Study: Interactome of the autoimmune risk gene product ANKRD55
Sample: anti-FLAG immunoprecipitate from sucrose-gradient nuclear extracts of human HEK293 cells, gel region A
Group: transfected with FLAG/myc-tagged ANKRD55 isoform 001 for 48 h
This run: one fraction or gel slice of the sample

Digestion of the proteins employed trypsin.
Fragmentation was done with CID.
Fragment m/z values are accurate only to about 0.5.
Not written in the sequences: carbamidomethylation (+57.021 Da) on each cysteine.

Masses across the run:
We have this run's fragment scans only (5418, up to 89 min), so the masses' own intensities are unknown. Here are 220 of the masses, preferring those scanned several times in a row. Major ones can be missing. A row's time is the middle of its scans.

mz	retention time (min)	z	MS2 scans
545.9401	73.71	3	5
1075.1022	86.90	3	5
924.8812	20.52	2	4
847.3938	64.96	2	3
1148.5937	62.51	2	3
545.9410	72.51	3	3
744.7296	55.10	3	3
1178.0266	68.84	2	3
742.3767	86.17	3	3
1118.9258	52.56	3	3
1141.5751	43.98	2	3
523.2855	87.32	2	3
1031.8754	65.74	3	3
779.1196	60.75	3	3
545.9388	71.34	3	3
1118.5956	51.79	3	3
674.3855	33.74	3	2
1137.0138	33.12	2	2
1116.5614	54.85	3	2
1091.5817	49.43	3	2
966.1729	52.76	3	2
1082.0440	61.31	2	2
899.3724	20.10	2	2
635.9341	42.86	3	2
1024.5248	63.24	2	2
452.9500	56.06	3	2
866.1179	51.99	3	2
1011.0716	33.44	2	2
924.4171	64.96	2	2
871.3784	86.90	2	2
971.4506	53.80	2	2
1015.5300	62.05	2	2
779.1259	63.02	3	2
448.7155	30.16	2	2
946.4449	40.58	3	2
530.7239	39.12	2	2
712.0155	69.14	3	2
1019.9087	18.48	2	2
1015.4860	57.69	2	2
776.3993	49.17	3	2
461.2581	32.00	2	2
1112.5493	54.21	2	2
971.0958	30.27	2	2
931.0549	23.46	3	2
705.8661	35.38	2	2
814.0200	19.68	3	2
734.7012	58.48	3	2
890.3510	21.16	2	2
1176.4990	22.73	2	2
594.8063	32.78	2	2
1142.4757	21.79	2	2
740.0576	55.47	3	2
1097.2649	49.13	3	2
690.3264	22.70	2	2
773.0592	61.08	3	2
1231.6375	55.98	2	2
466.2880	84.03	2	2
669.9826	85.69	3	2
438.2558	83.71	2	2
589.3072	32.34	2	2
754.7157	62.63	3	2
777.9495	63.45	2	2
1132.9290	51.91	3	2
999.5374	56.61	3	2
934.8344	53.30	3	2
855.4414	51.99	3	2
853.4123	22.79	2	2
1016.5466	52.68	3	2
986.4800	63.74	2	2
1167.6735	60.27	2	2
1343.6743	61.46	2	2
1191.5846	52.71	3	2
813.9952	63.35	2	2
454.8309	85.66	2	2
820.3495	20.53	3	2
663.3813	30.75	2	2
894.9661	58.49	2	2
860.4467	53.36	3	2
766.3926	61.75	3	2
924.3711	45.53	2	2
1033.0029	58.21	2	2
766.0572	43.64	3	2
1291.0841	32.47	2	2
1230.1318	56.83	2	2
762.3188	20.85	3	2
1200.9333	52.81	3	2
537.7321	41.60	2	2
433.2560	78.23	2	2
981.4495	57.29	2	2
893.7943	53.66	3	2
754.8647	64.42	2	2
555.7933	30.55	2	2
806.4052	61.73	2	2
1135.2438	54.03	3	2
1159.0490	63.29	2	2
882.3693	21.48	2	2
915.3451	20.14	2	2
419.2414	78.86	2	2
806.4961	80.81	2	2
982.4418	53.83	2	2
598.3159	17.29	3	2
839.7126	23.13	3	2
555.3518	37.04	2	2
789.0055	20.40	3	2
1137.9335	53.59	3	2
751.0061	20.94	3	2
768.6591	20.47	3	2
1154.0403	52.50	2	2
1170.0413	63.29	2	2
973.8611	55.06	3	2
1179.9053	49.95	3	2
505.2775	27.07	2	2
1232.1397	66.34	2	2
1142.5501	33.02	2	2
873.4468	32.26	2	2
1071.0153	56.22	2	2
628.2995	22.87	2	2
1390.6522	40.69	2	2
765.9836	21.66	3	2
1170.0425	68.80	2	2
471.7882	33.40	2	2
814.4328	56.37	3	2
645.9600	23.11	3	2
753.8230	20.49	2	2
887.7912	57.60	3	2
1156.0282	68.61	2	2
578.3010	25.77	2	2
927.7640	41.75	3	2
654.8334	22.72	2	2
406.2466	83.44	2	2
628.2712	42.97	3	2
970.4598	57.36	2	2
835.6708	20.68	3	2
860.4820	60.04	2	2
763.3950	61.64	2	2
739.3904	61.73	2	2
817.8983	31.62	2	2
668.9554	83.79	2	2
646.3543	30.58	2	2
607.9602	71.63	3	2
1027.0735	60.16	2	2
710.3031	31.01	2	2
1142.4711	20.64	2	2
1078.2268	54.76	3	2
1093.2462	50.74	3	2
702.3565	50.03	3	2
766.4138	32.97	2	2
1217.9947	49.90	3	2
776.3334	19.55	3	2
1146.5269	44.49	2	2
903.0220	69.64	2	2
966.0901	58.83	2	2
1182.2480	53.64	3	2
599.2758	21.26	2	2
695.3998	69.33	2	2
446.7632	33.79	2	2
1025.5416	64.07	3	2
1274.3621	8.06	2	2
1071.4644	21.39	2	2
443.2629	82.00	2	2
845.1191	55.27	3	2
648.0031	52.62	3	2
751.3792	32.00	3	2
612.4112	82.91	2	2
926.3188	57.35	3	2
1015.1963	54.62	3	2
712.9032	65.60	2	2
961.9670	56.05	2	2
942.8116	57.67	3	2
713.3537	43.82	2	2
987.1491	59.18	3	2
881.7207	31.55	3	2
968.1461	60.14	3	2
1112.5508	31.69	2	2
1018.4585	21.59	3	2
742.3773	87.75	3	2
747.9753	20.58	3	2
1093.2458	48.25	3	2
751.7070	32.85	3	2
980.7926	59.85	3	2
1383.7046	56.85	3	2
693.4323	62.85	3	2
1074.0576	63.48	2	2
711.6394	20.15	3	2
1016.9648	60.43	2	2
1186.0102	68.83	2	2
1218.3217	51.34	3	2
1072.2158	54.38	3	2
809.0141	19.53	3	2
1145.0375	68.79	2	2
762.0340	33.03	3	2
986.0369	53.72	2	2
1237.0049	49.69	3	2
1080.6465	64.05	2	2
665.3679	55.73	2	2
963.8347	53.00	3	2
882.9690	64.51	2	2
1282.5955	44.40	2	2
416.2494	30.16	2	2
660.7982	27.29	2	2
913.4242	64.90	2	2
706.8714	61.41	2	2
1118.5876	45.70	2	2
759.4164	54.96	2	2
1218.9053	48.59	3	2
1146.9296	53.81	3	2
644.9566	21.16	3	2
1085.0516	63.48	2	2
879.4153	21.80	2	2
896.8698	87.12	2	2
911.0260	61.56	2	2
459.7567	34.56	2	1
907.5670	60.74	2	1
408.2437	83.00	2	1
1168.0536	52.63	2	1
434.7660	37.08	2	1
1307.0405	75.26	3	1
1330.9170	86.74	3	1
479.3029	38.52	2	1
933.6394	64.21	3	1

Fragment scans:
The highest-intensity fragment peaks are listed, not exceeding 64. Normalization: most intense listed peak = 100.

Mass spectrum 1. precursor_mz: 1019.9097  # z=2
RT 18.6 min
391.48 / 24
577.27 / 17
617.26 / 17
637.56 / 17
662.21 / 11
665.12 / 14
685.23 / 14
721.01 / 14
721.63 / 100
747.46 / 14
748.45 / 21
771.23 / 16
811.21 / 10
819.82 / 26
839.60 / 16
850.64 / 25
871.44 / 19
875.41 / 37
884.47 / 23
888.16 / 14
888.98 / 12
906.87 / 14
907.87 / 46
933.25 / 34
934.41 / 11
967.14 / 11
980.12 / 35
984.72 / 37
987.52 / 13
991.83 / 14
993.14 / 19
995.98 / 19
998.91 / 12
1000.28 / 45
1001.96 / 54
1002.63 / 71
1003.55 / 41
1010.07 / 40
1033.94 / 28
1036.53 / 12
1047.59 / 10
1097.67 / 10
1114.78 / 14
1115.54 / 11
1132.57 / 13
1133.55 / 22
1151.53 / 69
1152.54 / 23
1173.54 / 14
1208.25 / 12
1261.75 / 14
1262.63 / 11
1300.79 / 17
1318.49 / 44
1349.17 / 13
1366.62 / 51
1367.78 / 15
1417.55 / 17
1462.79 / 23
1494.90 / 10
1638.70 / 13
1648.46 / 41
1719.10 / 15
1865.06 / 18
Matched peaks: y3 +SER 391.48, y5 +GE 577.27, y7 +GS 721.63, y8 +E 850.64, y9 +G 907.87, y10 +E 1036.53, y11 +D 1151.53, y13 +SQ 1366.62, y14 +Q 1494.90, y16 +GS 1638.70, y17++ +E 884.47, y19++ +DV 991.83, b11 1132.57, b13 +GE 1318.49, b15 +GS 1462.79, b19 1865.06, y11-H2O 1133.55, y12-H2O 1261.75, b9-NH3 871.44, b13-H2O 1300.79, y11 13C 1152.54, y12-H2O 13C 1262.63, y13 13C 1367.78
Ranked matches: {"GDVEGSQSQDEGEGSGESER": "99%"}

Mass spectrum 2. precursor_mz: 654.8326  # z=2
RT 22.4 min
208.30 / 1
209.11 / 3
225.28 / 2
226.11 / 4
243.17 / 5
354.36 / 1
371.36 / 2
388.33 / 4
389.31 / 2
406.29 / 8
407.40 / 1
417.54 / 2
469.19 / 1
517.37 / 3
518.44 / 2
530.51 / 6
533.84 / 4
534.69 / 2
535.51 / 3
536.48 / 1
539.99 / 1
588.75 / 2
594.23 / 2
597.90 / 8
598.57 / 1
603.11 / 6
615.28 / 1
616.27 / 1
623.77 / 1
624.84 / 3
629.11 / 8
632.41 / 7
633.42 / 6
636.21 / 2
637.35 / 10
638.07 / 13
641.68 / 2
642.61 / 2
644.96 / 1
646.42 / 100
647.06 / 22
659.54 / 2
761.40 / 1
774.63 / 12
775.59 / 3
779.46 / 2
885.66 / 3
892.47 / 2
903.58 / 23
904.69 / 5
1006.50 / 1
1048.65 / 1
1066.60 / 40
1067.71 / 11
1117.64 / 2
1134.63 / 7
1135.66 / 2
Matched peaks: y3 +NKR 417.54, y4 +I 530.51, y5 +E 659.54, y6 +D 774.63, y7 +E 903.58, y8 +Y 1066.60, y8++ 533.84, y9++ +K 597.90, b2 +NK 243.17, b3 +Y 406.29, b6 +EDE 779.46, b7 +I 892.47, b8 +N 1006.50, b9 +K 1134.63, y7-H2O 885.66, b2-H2O 225.28, b2-NH3 226.11, b3-H2O 388.33, b4-H2O 517.37, b5-H2O 632.41, b9-NH3 1117.64, b3 13C 407.40, y6 13C 775.59, y7 13C 904.69, y8 13C 1067.71, b9 13C 1135.66
Ranked matches: {"NKYEDEINKR": "99%"}

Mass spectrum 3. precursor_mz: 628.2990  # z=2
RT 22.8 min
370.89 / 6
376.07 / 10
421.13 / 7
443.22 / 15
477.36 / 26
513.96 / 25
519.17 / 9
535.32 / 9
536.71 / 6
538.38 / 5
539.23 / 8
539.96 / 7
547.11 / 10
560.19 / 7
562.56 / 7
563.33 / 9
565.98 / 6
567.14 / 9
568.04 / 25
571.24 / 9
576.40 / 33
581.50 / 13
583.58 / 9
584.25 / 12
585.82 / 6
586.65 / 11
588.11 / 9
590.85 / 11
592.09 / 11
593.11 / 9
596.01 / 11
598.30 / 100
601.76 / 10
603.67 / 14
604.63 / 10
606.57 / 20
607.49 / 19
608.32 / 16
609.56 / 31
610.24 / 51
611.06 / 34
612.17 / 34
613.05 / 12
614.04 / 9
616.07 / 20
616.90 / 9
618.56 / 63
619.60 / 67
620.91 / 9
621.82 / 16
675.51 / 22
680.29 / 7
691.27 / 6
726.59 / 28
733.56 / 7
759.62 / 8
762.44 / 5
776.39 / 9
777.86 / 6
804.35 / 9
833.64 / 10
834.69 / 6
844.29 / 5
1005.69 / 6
Matched peaks: y5 477.36, y6 +V 576.40, y7 +V 675.51, y8 +E 804.35, y10 +NS 1005.69, y11++ +S 547.11, b5 581.50, b6 +V 680.29, b5-H2O 563.33, b7-NH3 762.44, precursor-H2O++ 619.60
Ranked matches: {"YSNSEVVTGSGR": "99%"}

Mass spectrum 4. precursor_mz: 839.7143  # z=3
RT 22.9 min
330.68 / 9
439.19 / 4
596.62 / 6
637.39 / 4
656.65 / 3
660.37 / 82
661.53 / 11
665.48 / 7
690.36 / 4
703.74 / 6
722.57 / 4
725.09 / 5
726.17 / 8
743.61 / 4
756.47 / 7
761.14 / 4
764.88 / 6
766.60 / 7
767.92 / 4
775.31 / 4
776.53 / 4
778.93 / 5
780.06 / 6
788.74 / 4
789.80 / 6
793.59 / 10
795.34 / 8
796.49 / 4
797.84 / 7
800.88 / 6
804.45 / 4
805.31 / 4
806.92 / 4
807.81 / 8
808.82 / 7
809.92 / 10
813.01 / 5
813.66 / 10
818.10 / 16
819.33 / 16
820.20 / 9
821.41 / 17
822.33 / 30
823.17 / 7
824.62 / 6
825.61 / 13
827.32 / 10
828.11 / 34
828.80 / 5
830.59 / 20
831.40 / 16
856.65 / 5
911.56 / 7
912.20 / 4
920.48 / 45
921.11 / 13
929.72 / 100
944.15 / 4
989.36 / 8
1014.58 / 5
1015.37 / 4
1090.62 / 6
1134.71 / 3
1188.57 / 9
Matched peaks: y6 660.37, y6++ 330.68, y10 989.36, y11 +T 1090.62, y14++ +PAA 665.48, b12 1188.57, b16++ 764.88, b17++ +G 793.59, b18++ +G 822.33, b20++ +SQ 929.72, b20-H2O++ 920.48, y6 13C 661.53
Ranked matches: {"KSEDGTPAEDGTPAATGGSQPPSM[Oxidation]GR": "90%"}

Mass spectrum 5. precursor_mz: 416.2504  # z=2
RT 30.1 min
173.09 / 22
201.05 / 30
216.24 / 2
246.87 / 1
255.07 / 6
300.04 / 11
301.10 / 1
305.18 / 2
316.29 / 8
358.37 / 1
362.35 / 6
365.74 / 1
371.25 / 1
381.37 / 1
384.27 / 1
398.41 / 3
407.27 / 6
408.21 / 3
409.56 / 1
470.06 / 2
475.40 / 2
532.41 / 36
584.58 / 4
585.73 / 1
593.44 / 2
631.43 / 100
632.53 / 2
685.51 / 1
Matched peaks: y4 362.35, y5 +L 475.40, y6 +G 532.41, y7 +V 631.43, y7++ 316.29, b2 +SL 201.05, b3 +V 300.04, b7 584.58, a2 173.09, precursor-H2O++ 407.27, b7 13C 585.73, y7 13C 632.53
Ranked matches: {"SLVGLGGTK": "99%"}

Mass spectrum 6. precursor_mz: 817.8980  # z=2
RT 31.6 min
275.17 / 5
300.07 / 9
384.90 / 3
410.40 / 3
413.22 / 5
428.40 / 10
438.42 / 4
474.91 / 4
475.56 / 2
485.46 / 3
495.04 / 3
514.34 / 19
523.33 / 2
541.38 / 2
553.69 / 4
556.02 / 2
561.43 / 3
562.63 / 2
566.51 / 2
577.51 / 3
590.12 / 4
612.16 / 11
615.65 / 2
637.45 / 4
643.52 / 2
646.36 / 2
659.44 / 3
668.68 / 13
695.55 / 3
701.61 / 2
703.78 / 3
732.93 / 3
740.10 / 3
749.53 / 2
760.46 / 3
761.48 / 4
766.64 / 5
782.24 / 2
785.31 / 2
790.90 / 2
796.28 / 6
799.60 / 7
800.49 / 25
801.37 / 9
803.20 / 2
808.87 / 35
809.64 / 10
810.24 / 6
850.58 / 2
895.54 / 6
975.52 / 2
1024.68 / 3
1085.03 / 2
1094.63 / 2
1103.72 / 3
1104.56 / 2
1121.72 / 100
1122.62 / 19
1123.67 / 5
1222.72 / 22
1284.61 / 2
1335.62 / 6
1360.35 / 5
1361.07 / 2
Matched peaks: y2 +KK 275.17, y3 +Y 438.42, y4 +Q 566.51, y5 +A 637.45, y6 +E 766.64, y7 +E 895.54, y8 +E 1024.68, y9 +P 1121.72, y9++ 561.43, y10 +T 1222.72, y10++ 612.16, y11 +L 1335.62, y11++ 668.68, y12++ +E 732.93, y13++ +G 761.48, b3 +[Acetyl]-AGE 300.07, b4 +L 413.22, b5 +T 514.34, y6-NH3 749.53, y9-H2O 1103.72, precursor-H2O++ 808.87, y9 13C 1122.62
Ranked matches: {"[Acetyl]-AGELTPEEEAQYKK": "99%"}

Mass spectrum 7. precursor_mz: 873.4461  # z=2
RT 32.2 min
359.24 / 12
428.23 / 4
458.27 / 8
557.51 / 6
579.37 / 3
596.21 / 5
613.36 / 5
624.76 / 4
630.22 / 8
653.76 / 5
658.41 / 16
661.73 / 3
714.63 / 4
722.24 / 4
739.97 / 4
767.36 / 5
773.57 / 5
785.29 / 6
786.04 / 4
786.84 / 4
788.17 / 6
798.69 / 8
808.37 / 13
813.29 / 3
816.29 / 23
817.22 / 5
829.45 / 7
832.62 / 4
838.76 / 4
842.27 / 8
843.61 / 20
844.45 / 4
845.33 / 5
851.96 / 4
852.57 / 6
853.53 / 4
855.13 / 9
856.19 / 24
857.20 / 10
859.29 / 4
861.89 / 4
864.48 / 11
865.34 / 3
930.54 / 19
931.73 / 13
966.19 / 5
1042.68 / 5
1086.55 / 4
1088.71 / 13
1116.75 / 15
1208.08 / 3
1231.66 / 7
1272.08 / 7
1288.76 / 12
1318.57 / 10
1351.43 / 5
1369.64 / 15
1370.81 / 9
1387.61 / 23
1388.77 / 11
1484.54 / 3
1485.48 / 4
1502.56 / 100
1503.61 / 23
Matched peaks: y3 +DPK 359.24, y4 +V 458.27, y5 +V 557.51, y6 +T 658.41, y8 +GQ 843.61, y9 +S 930.54, y11 +SV 1116.75, y12 +D 1231.66, y13 +S 1318.57, y15++ +QV 773.57, b4 428.23, b6 +SD 630.22, b8 +SV 816.29, b11 +SGQ 1088.71, b13 +TV 1288.76, b14 +V 1387.61, b15 +D 1502.56, b6-NH3 613.36, b14-H2O 1369.64, precursor-H2O++ 864.48, b8 13C 817.22, y8 13C 844.45, y9 13C 931.73, b14 13C 1388.77, b15 13C 1503.61
Ranked matches: {"LSQVSDSVSGQTVVDPK": "99%"}

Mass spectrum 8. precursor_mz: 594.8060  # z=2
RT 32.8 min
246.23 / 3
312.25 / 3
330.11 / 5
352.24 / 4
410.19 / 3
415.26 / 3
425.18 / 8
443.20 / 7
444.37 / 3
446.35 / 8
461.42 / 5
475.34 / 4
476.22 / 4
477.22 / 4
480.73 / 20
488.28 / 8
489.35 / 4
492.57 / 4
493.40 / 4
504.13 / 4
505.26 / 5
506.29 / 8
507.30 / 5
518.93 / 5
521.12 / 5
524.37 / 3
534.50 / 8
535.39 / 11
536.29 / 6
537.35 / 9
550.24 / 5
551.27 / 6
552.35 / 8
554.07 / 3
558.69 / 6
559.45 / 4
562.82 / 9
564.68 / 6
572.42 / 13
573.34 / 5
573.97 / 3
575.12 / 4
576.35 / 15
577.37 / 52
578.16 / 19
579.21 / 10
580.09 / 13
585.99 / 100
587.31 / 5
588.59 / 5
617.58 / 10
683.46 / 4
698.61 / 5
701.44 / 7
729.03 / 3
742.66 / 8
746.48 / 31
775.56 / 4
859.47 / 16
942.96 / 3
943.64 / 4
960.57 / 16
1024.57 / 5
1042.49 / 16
Matched peaks: y2 +VK 246.23, y4 +NQ 488.28, y5 +E 617.58, y6 +E 746.48, y7 +L 859.47, y8 +T 960.57, y8++ 480.73, y9++ +L 537.35, b3 +DLT 330.11, b4 +L 443.20, b5 +E 572.42, b6 +E 701.44, b9 +NQV 1042.49, b3-H2O 312.25, b4-H2O 425.18, b6-H2O 683.46, b9-H2O 1024.57, a4 415.26, precursor-H2O++ 585.99, b5 13C 573.34
Ranked matches: {"DLTLEENQVK": "90%"}

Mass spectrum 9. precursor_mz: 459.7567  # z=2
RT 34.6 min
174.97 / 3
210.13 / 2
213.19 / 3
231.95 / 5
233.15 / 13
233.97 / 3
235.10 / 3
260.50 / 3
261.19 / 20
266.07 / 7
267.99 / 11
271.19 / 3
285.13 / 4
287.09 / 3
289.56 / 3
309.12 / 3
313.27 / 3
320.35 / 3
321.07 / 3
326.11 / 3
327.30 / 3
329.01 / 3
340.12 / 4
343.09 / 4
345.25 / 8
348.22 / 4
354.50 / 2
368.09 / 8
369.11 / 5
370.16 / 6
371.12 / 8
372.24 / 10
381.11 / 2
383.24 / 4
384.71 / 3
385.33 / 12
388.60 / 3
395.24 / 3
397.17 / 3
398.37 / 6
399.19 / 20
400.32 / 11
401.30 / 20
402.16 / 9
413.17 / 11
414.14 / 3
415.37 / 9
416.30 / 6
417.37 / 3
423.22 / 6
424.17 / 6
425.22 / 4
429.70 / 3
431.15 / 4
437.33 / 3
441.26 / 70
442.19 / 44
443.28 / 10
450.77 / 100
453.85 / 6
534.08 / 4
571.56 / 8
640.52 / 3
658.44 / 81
Matched peaks: y3 +PLR 385.33, y5 +GE 571.56, y6 +S 658.44, b2 +FL 261.19, b3 +S 348.22, a2 233.15, a3 320.35, precursor-H2O++ 450.77
Ranked matches: {"FLSGEPLR": "70%", "anything else": "30%"}

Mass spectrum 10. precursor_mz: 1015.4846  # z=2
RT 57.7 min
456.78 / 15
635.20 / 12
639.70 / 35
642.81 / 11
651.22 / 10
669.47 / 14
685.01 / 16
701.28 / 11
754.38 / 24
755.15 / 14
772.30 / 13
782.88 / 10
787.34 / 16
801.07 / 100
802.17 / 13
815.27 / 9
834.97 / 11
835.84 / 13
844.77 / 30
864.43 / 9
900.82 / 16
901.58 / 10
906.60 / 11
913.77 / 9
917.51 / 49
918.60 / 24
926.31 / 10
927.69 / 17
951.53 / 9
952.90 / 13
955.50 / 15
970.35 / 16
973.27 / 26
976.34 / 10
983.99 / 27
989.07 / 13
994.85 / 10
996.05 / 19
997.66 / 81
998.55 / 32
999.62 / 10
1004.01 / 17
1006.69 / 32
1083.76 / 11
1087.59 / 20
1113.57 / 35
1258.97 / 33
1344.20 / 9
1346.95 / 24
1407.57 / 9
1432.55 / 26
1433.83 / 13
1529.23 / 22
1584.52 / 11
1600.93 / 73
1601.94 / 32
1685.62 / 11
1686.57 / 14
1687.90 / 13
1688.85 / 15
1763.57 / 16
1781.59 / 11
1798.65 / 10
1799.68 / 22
Matched peaks: y5 639.70, y7 +YD 917.51, y9 +AV 1087.59, y11 +GN 1258.97, y13 +SS 1432.55, y15 +PA 1600.93, y15++ 801.07, y16 +S 1687.90, y16++ 844.77, b8 772.30, b12 1113.57, b16 1685.62, b10-NH3 926.31, y6 or b8-H2O 754.38, precursor-H2O++ 1006.69, y7 13C 918.60, y15 13C 1601.94, b16 13C 1686.57, y16 13C 1688.85
Ranked matches: {"NDLSPASSGNAVYDFFIGR": "99%"}

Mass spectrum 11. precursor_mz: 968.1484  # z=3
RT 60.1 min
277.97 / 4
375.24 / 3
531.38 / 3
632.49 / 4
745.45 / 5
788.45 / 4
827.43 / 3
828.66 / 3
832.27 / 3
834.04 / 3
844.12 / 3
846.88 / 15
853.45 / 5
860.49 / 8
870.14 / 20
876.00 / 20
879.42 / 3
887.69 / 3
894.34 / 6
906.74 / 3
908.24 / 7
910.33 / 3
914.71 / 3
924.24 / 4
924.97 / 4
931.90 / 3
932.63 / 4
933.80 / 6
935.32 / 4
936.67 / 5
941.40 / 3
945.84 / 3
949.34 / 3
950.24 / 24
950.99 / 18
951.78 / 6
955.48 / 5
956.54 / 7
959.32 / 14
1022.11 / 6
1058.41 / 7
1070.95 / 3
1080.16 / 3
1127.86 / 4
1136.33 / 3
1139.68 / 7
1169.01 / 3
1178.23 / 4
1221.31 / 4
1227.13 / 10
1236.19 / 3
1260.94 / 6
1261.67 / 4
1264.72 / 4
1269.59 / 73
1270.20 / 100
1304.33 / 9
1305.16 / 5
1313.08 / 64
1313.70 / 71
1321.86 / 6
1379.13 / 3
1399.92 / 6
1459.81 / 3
Matched peaks: y3 +NNK 375.24, y5 +VG 531.38, y6 +T 632.49, y7 +L 745.45, y8 +D 860.49, y9 +V 959.32, y17++ 950.24, y20++ +YNT 1139.68, y21++ +Y 1221.31, y22++ +P 1269.59, y22+++ 846.88, y23++ +S 1313.08, y23+++ 876.00, b2 +NY 277.97, b6 788.45, b12 1459.81, b17++ 1022.11, b19++ +DL 1136.33, b21++ +TV 1236.19, b22++ +G 1264.72, b23++ +N 1321.86, y23-H2O++ 1304.33, b21-H2O++ 1227.13, y23-H2O+++ or y23-NH3+++ 870.14
Ranked matches: {"NYSPYYNTIDDLKDQIVDLTVGNNK": "99%"}

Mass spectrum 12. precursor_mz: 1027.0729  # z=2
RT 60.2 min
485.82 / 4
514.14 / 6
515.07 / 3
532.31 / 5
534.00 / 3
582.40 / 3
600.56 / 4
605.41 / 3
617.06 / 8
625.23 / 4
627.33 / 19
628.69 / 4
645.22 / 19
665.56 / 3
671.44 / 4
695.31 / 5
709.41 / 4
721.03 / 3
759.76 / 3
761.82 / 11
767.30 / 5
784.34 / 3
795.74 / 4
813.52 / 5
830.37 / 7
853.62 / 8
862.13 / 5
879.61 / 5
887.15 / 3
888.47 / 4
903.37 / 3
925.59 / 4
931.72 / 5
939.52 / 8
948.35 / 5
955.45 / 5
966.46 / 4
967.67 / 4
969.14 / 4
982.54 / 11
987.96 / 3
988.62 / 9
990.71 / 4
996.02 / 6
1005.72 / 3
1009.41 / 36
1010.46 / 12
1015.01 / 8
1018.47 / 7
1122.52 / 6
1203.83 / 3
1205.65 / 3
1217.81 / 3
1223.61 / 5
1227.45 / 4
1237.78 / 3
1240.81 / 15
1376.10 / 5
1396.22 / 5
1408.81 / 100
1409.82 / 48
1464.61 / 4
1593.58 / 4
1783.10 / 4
Matched peaks: y8 830.37, y12 1240.81, y14 +PA 1408.81, y15++ +L 761.82, y17++ +LA 853.62, b5 532.31, b6 +L 645.22, b8 +PA 813.52, b11 +PLV 1122.52, b5-H2O 514.14, b6-H2O 627.33, b10-H2O 1005.72, b12-H2O 1205.65, y14 13C 1409.82
Ranked matches: {"SFLLALPAPLVTPEASAEAR": "90%"}

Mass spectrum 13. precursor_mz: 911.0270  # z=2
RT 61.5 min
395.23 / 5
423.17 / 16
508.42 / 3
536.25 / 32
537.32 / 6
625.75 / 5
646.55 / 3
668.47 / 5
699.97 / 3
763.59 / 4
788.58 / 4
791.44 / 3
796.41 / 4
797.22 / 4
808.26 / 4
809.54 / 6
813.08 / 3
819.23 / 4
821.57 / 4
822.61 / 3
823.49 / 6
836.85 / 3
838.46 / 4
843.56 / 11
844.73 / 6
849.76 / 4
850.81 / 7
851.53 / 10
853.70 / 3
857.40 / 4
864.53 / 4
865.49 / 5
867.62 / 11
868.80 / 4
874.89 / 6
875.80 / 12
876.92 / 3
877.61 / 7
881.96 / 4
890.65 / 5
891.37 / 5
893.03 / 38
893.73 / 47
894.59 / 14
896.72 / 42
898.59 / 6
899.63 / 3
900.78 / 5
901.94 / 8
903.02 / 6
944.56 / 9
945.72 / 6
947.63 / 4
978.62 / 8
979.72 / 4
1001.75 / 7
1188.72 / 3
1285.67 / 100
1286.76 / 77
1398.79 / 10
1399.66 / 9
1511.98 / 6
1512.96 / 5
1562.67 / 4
Matched peaks: y7 843.56, y8 +T 944.56, y10 +ED 1188.72, y11 +P 1285.67, y12 +L 1398.79, y12++ 699.97, y13 +L 1511.98, y14++ +I 813.08, b4 423.17, b5 +L 536.25, b8 +PED 877.61, b9 +T 978.62, a5 508.42, precursor-H2O++ 901.94, b5 13C 537.32, y7 13C 844.73, y8 13C 945.72, b9 13C 979.72, y11 13C 1286.76, y12 13C 1399.66, y13 13C 1512.96
Ranked matches: {"PVILLPEDTPPFLELK": "90%"}

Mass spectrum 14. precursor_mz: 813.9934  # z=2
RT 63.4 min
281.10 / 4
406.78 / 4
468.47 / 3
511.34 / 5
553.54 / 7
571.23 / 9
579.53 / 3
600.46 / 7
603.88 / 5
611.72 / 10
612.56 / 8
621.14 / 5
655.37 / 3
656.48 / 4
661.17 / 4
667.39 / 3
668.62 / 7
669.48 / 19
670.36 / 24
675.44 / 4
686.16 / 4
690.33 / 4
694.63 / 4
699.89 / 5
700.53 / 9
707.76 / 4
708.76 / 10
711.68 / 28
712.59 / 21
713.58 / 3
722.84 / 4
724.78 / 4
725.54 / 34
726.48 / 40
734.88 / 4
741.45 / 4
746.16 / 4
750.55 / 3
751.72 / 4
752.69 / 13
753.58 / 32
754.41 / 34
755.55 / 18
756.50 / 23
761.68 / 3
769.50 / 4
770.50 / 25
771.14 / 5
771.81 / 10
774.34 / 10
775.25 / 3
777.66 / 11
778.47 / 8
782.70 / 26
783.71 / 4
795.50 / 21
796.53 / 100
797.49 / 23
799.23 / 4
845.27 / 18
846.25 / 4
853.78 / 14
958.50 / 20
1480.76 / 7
Matched peaks: y6 669.48, y7 +L 782.70, y8 +A 853.78, b6 675.44, b7 +V 774.34, b8 +A 845.27, b9 +L 958.50, b14 1480.76, b7-H2O 756.50, b7 13C 775.25, y7 13C 783.71, b8 13C 846.25
Ranked matches: {"ITELFAVALPQLLAK": "90%"}

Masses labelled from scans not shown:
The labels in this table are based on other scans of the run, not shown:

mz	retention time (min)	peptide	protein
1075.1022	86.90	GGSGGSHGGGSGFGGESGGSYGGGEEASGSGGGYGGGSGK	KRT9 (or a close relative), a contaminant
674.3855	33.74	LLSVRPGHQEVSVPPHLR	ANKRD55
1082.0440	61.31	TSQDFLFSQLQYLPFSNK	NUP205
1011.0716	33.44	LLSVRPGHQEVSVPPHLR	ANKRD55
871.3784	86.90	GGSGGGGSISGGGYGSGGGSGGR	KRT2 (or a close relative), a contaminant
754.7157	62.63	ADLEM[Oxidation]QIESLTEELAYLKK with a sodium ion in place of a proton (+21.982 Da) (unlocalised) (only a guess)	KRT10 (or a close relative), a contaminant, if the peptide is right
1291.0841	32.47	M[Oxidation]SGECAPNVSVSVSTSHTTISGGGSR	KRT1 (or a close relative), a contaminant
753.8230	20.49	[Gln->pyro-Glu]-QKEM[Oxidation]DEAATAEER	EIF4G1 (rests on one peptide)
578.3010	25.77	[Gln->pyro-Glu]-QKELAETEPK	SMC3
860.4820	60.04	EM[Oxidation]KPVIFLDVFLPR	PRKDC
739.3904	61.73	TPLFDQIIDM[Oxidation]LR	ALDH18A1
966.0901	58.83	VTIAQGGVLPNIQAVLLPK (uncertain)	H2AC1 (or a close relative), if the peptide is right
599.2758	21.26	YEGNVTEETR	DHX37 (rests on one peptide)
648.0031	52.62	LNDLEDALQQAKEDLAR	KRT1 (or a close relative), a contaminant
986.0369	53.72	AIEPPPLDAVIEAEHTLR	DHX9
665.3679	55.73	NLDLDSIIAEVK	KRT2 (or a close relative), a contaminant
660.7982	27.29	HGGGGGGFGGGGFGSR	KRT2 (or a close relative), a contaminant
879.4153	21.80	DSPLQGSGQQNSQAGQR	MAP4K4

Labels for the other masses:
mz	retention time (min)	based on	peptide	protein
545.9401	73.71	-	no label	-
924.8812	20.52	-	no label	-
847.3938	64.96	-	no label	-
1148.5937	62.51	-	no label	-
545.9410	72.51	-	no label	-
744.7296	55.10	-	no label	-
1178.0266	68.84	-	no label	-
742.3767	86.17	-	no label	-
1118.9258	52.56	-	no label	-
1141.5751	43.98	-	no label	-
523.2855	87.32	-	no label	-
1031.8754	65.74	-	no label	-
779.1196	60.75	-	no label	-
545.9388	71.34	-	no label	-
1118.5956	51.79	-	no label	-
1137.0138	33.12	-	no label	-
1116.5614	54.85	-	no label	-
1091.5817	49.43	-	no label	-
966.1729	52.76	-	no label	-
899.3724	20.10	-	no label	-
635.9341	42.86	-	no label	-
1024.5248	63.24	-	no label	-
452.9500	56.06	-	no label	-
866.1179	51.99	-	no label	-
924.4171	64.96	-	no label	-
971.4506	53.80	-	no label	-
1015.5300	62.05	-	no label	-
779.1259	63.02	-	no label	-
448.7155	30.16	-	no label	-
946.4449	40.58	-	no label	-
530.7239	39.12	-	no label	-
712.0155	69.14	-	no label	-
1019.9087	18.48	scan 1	GDVEGSQSQDEGEGSGESER	SMC3
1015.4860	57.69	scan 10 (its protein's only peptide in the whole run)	NDLSPASSGNAVYDFFIGR	LBR (rests on one peptide)
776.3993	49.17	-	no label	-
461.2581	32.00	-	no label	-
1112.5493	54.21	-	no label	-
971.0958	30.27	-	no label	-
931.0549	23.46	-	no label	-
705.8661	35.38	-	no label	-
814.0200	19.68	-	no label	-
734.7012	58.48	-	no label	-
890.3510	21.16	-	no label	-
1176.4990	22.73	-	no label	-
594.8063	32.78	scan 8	DLTLEENQVK	SMC1A
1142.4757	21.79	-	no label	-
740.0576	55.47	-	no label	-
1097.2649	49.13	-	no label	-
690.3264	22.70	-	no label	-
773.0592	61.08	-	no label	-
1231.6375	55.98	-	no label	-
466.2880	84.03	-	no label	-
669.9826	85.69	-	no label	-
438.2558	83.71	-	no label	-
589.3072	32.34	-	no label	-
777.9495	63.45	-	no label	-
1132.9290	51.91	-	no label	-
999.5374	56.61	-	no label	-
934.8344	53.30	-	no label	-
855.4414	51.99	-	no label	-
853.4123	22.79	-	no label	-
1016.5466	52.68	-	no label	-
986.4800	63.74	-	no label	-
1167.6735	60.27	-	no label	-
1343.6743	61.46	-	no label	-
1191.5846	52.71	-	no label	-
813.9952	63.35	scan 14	ITELFAVALPQLLAK	STAG2
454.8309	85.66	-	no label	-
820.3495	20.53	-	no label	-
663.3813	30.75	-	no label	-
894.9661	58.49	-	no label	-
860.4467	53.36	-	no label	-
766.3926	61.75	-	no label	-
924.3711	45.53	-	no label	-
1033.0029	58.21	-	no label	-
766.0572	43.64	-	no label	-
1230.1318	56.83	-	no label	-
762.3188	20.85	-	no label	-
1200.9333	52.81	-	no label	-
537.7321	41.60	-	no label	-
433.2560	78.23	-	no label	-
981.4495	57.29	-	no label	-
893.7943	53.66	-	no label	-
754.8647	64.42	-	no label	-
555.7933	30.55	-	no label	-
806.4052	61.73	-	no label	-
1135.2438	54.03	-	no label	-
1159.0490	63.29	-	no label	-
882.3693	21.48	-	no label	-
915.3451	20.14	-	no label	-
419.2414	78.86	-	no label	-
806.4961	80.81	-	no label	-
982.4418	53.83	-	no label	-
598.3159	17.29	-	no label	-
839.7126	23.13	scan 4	KSEDGTPAEDGTPAATGGSQPPSM[Oxidation]GR	MYBBP1A
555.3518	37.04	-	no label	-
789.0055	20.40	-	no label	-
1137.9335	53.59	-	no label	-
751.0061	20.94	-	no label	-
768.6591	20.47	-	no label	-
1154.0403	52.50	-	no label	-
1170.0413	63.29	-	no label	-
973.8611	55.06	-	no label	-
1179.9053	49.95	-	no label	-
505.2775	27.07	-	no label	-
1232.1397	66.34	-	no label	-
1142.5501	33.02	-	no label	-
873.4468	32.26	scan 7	LSQVSDSVSGQTVVDPK	PRPF6
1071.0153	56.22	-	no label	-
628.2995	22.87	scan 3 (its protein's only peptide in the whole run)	YSNSEVVTGSGR	CYFIP1 (rests on one peptide)
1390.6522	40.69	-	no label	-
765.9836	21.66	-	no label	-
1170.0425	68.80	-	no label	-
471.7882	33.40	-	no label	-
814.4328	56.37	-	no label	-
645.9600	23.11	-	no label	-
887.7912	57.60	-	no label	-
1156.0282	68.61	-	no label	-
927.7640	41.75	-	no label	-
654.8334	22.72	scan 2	NKYEDEINKR	KRT1 (or a close relative), a contaminant
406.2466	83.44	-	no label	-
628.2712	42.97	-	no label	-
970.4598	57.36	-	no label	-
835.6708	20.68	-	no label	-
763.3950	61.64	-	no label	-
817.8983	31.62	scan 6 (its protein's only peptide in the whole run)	[Acetyl]-AGELTPEEEAQYKK	CALML5, a contaminant (rests on one peptide)
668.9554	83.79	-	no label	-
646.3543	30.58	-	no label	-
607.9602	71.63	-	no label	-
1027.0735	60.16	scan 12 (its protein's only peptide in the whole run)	SFLLALPAPLVTPEASAEAR	PIK3R2 (rests on one peptide)
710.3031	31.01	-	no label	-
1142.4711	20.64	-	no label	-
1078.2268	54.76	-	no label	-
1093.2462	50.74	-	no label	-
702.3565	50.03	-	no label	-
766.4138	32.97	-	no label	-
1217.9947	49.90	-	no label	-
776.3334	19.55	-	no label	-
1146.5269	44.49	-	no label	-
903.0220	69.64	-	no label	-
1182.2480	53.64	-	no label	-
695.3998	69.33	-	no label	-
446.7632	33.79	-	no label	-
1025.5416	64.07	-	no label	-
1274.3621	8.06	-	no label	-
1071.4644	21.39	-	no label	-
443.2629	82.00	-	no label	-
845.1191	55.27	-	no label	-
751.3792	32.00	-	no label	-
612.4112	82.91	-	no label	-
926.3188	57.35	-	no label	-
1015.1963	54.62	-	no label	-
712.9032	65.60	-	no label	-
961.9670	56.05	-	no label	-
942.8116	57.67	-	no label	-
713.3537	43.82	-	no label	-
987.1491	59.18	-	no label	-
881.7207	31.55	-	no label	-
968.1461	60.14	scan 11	NYSPYYNTIDDLKDQIVDLTVGNNK	KRT9 (or a close relative), a contaminant
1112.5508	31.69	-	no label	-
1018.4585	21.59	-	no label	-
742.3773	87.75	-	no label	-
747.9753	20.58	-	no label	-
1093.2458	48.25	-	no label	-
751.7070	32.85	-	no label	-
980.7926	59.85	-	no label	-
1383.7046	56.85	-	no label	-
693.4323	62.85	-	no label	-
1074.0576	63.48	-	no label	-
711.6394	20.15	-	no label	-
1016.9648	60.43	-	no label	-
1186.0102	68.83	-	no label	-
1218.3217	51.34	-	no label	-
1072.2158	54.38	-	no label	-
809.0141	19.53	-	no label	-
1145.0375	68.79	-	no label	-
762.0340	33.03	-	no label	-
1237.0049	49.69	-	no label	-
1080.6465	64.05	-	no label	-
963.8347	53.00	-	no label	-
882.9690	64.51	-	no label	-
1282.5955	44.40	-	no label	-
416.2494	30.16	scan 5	SLVGLGGTK	KRT2 (or a close relative), a contaminant
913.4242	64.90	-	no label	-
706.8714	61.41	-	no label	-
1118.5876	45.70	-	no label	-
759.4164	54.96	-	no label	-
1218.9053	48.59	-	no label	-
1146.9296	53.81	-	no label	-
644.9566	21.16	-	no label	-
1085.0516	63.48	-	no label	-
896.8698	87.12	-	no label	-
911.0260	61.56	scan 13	PVILLPEDTPPFLELK	MSH6
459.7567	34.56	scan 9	FLSGEPLR (uncertain)	ANKRD55, if the peptide is right
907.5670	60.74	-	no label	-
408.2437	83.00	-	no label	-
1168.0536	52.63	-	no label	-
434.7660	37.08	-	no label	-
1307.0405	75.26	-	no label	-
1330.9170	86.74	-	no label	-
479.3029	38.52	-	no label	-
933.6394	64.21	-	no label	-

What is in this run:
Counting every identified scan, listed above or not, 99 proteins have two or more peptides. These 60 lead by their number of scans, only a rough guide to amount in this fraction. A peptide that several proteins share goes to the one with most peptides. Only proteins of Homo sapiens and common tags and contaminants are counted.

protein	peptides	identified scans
DNA-dependent protein kinase catalytic subunit (PRKDC, P78527)	47	51
Keratin, type II cytoskeletal 1 (KRT1, P04264), a common contaminant	34	48
Keratin, type I cytoskeletal 9 (KRT9, P35527), a common contaminant	27	48
Keratin, type I cytoskeletal 10 (KRT10, P13645), a common contaminant	33	44
Trypsin (P00761, Sus scrofa), a common contaminant	12	43
Structural maintenance of chromosomes protein 1A (SMC1A, Q14683)	33	37
ATP-dependent RNA helicase A (DHX9, Q08211)	30	35
Keratin, type II cytoskeletal 2 epidermal (KRT2, P35908), a common contaminant	24	32
Ankyrin repeat domain-containing protein 55 (ANKRD55, Q3KP44)	21	32
Structural maintenance of chromosomes protein 3 (SMC3, Q9UQE7)	22	24
Keratin, type I cytoskeletal 14 (KRT14, P02533), a common contaminant	15	16
Albumin (ALB, P02769, Bos taurus), a common contaminant	12	16
Poly [ADP-ribose] polymerase 1 (PARP1, P09874)	15	15
Nucleolar RNA helicase 2 (DDX21, Q9NR30)	13	15
Heterogeneous nuclear ribonucleoprotein U (HNRNPU, Q00839)	13	14
Delta-1-pyrroline-5-carboxylate synthase (ALDH18A1, P54886)	13	13
Keratin, type II cytoskeletal 5 (KRT5, P13647), a common contaminant	12	12
U5 small nuclear ribonucleoprotein 200 kDa helicase (SNRNP200, O75643)	11	11
Keratin, type II cytoskeletal 6A (KRT6A, P02538), a common contaminant	10	10
Nuclear pore complex protein Nup205 (NUP205, Q92621)	8	10
Keratin, type I cytoskeletal 17 (KRT17, Q04695), a common contaminant	7	10
Splicing factor, proline- and glutamine-rich (SFPQ, P23246)	9	9
Insulin receptor substrate 4 (IRS4, O14654)	8	8
Nuclear mitotic apparatus protein 1 (NUMA1, Q14980)	7	8
Protein S100-A9 (S100A9, P06702)	7	8
Pre-mRNA-processing-splicing factor 8 (PRPF8, Q6P2Q9)	7	7
Angiomotin (AMOT, Q4VCS5)	7	7
tRNA (34-2'-O)-methyltransferase regulator WDR6 (WDR6, Q9NNW5)	7	7
Nuclear pore complex protein Nup93 (NUP93, Q8N1F7)	6	6
116 kDa U5 small nuclear ribonucleoprotein component (EFTUD2, Q15029)	6	6
Unconventional myosin-Ib (MYO1B, O43795)	6	6
Keratin, type I cytoskeletal 16 (KRT16, P08779), a common contaminant	5	6
Protein S100-A8 (S100A8, P05109)	5	6
Junction plakoglobin (JUP, P14923)	5	5
Clathrin heavy chain 1 (CLTC, Q00610)	5	5
Matrin-3 (MATR3, P43243)	5	5
Nucleolar complex protein 2 homolog (NOC2L, Q9Y3T9)	4	5
Filaggrin-2 (FLG2, Q5D862), a common contaminant	4	5
Midasin (MDN1, Q9NU22)	4	4
MICOS complex subunit MIC60 (IMMT, Q16891)	4	4
Protein RRP5 homolog (PDCD11, Q14690)	4	4
E3 SUMO-protein ligase RanBP2 (RANBP2, P49792)	4	4
Ras GTPase-activating-like protein IQGAP2 (IQGAP2, Q13576)	4	4
C-1-tetrahydrofolate synthase, cytoplasmic (MTHFD1, P11586)	4	4
Splicing factor 3B subunit 3 (SF3B3, Q15393)	4	4
Nuclear pore complex protein Nup160 (NUP160, Q12769)	4	4
Ribosomal biogenesis protein LAS1L (LAS1L, Q9Y4W2)	4	4
Ubiquitin-ribosomal protein eL40 fusion protein (UBA52, P62987) (or a close relative)	3	4
Albumin (ALB, P02768)	3	4
Dermcidin (DCD, P81605), a common contaminant	3	4
DNA mismatch repair protein Msh6 (MSH6, P52701)	3	3
Pre-mRNA-processing factor 6 (PRPF6, O94906)	3	3
SURP and G-patch domain-containing protein 2 (SUGP2, Q8IX01)	3	3
Cathepsin D (CTSD, P07339)	3	3
Unconventional myosin-Ic (MYO1C, O00159)	3	3
ATP-dependent RNA helicase DHX30 (DHX30, Q7L2E3)	3	3
Heat shock 70 kDa protein 1A (HSPA1A, P0DMV8)	3	3
Serrate RNA effector molecule homolog (SRRT, Q9BXP5)	3	3
Desmoglein-2 (DSG2, Q14126)	3	3
Keratin, type II cytoskeletal 1b (KRT77, Q7Z794), a common contaminant	3	3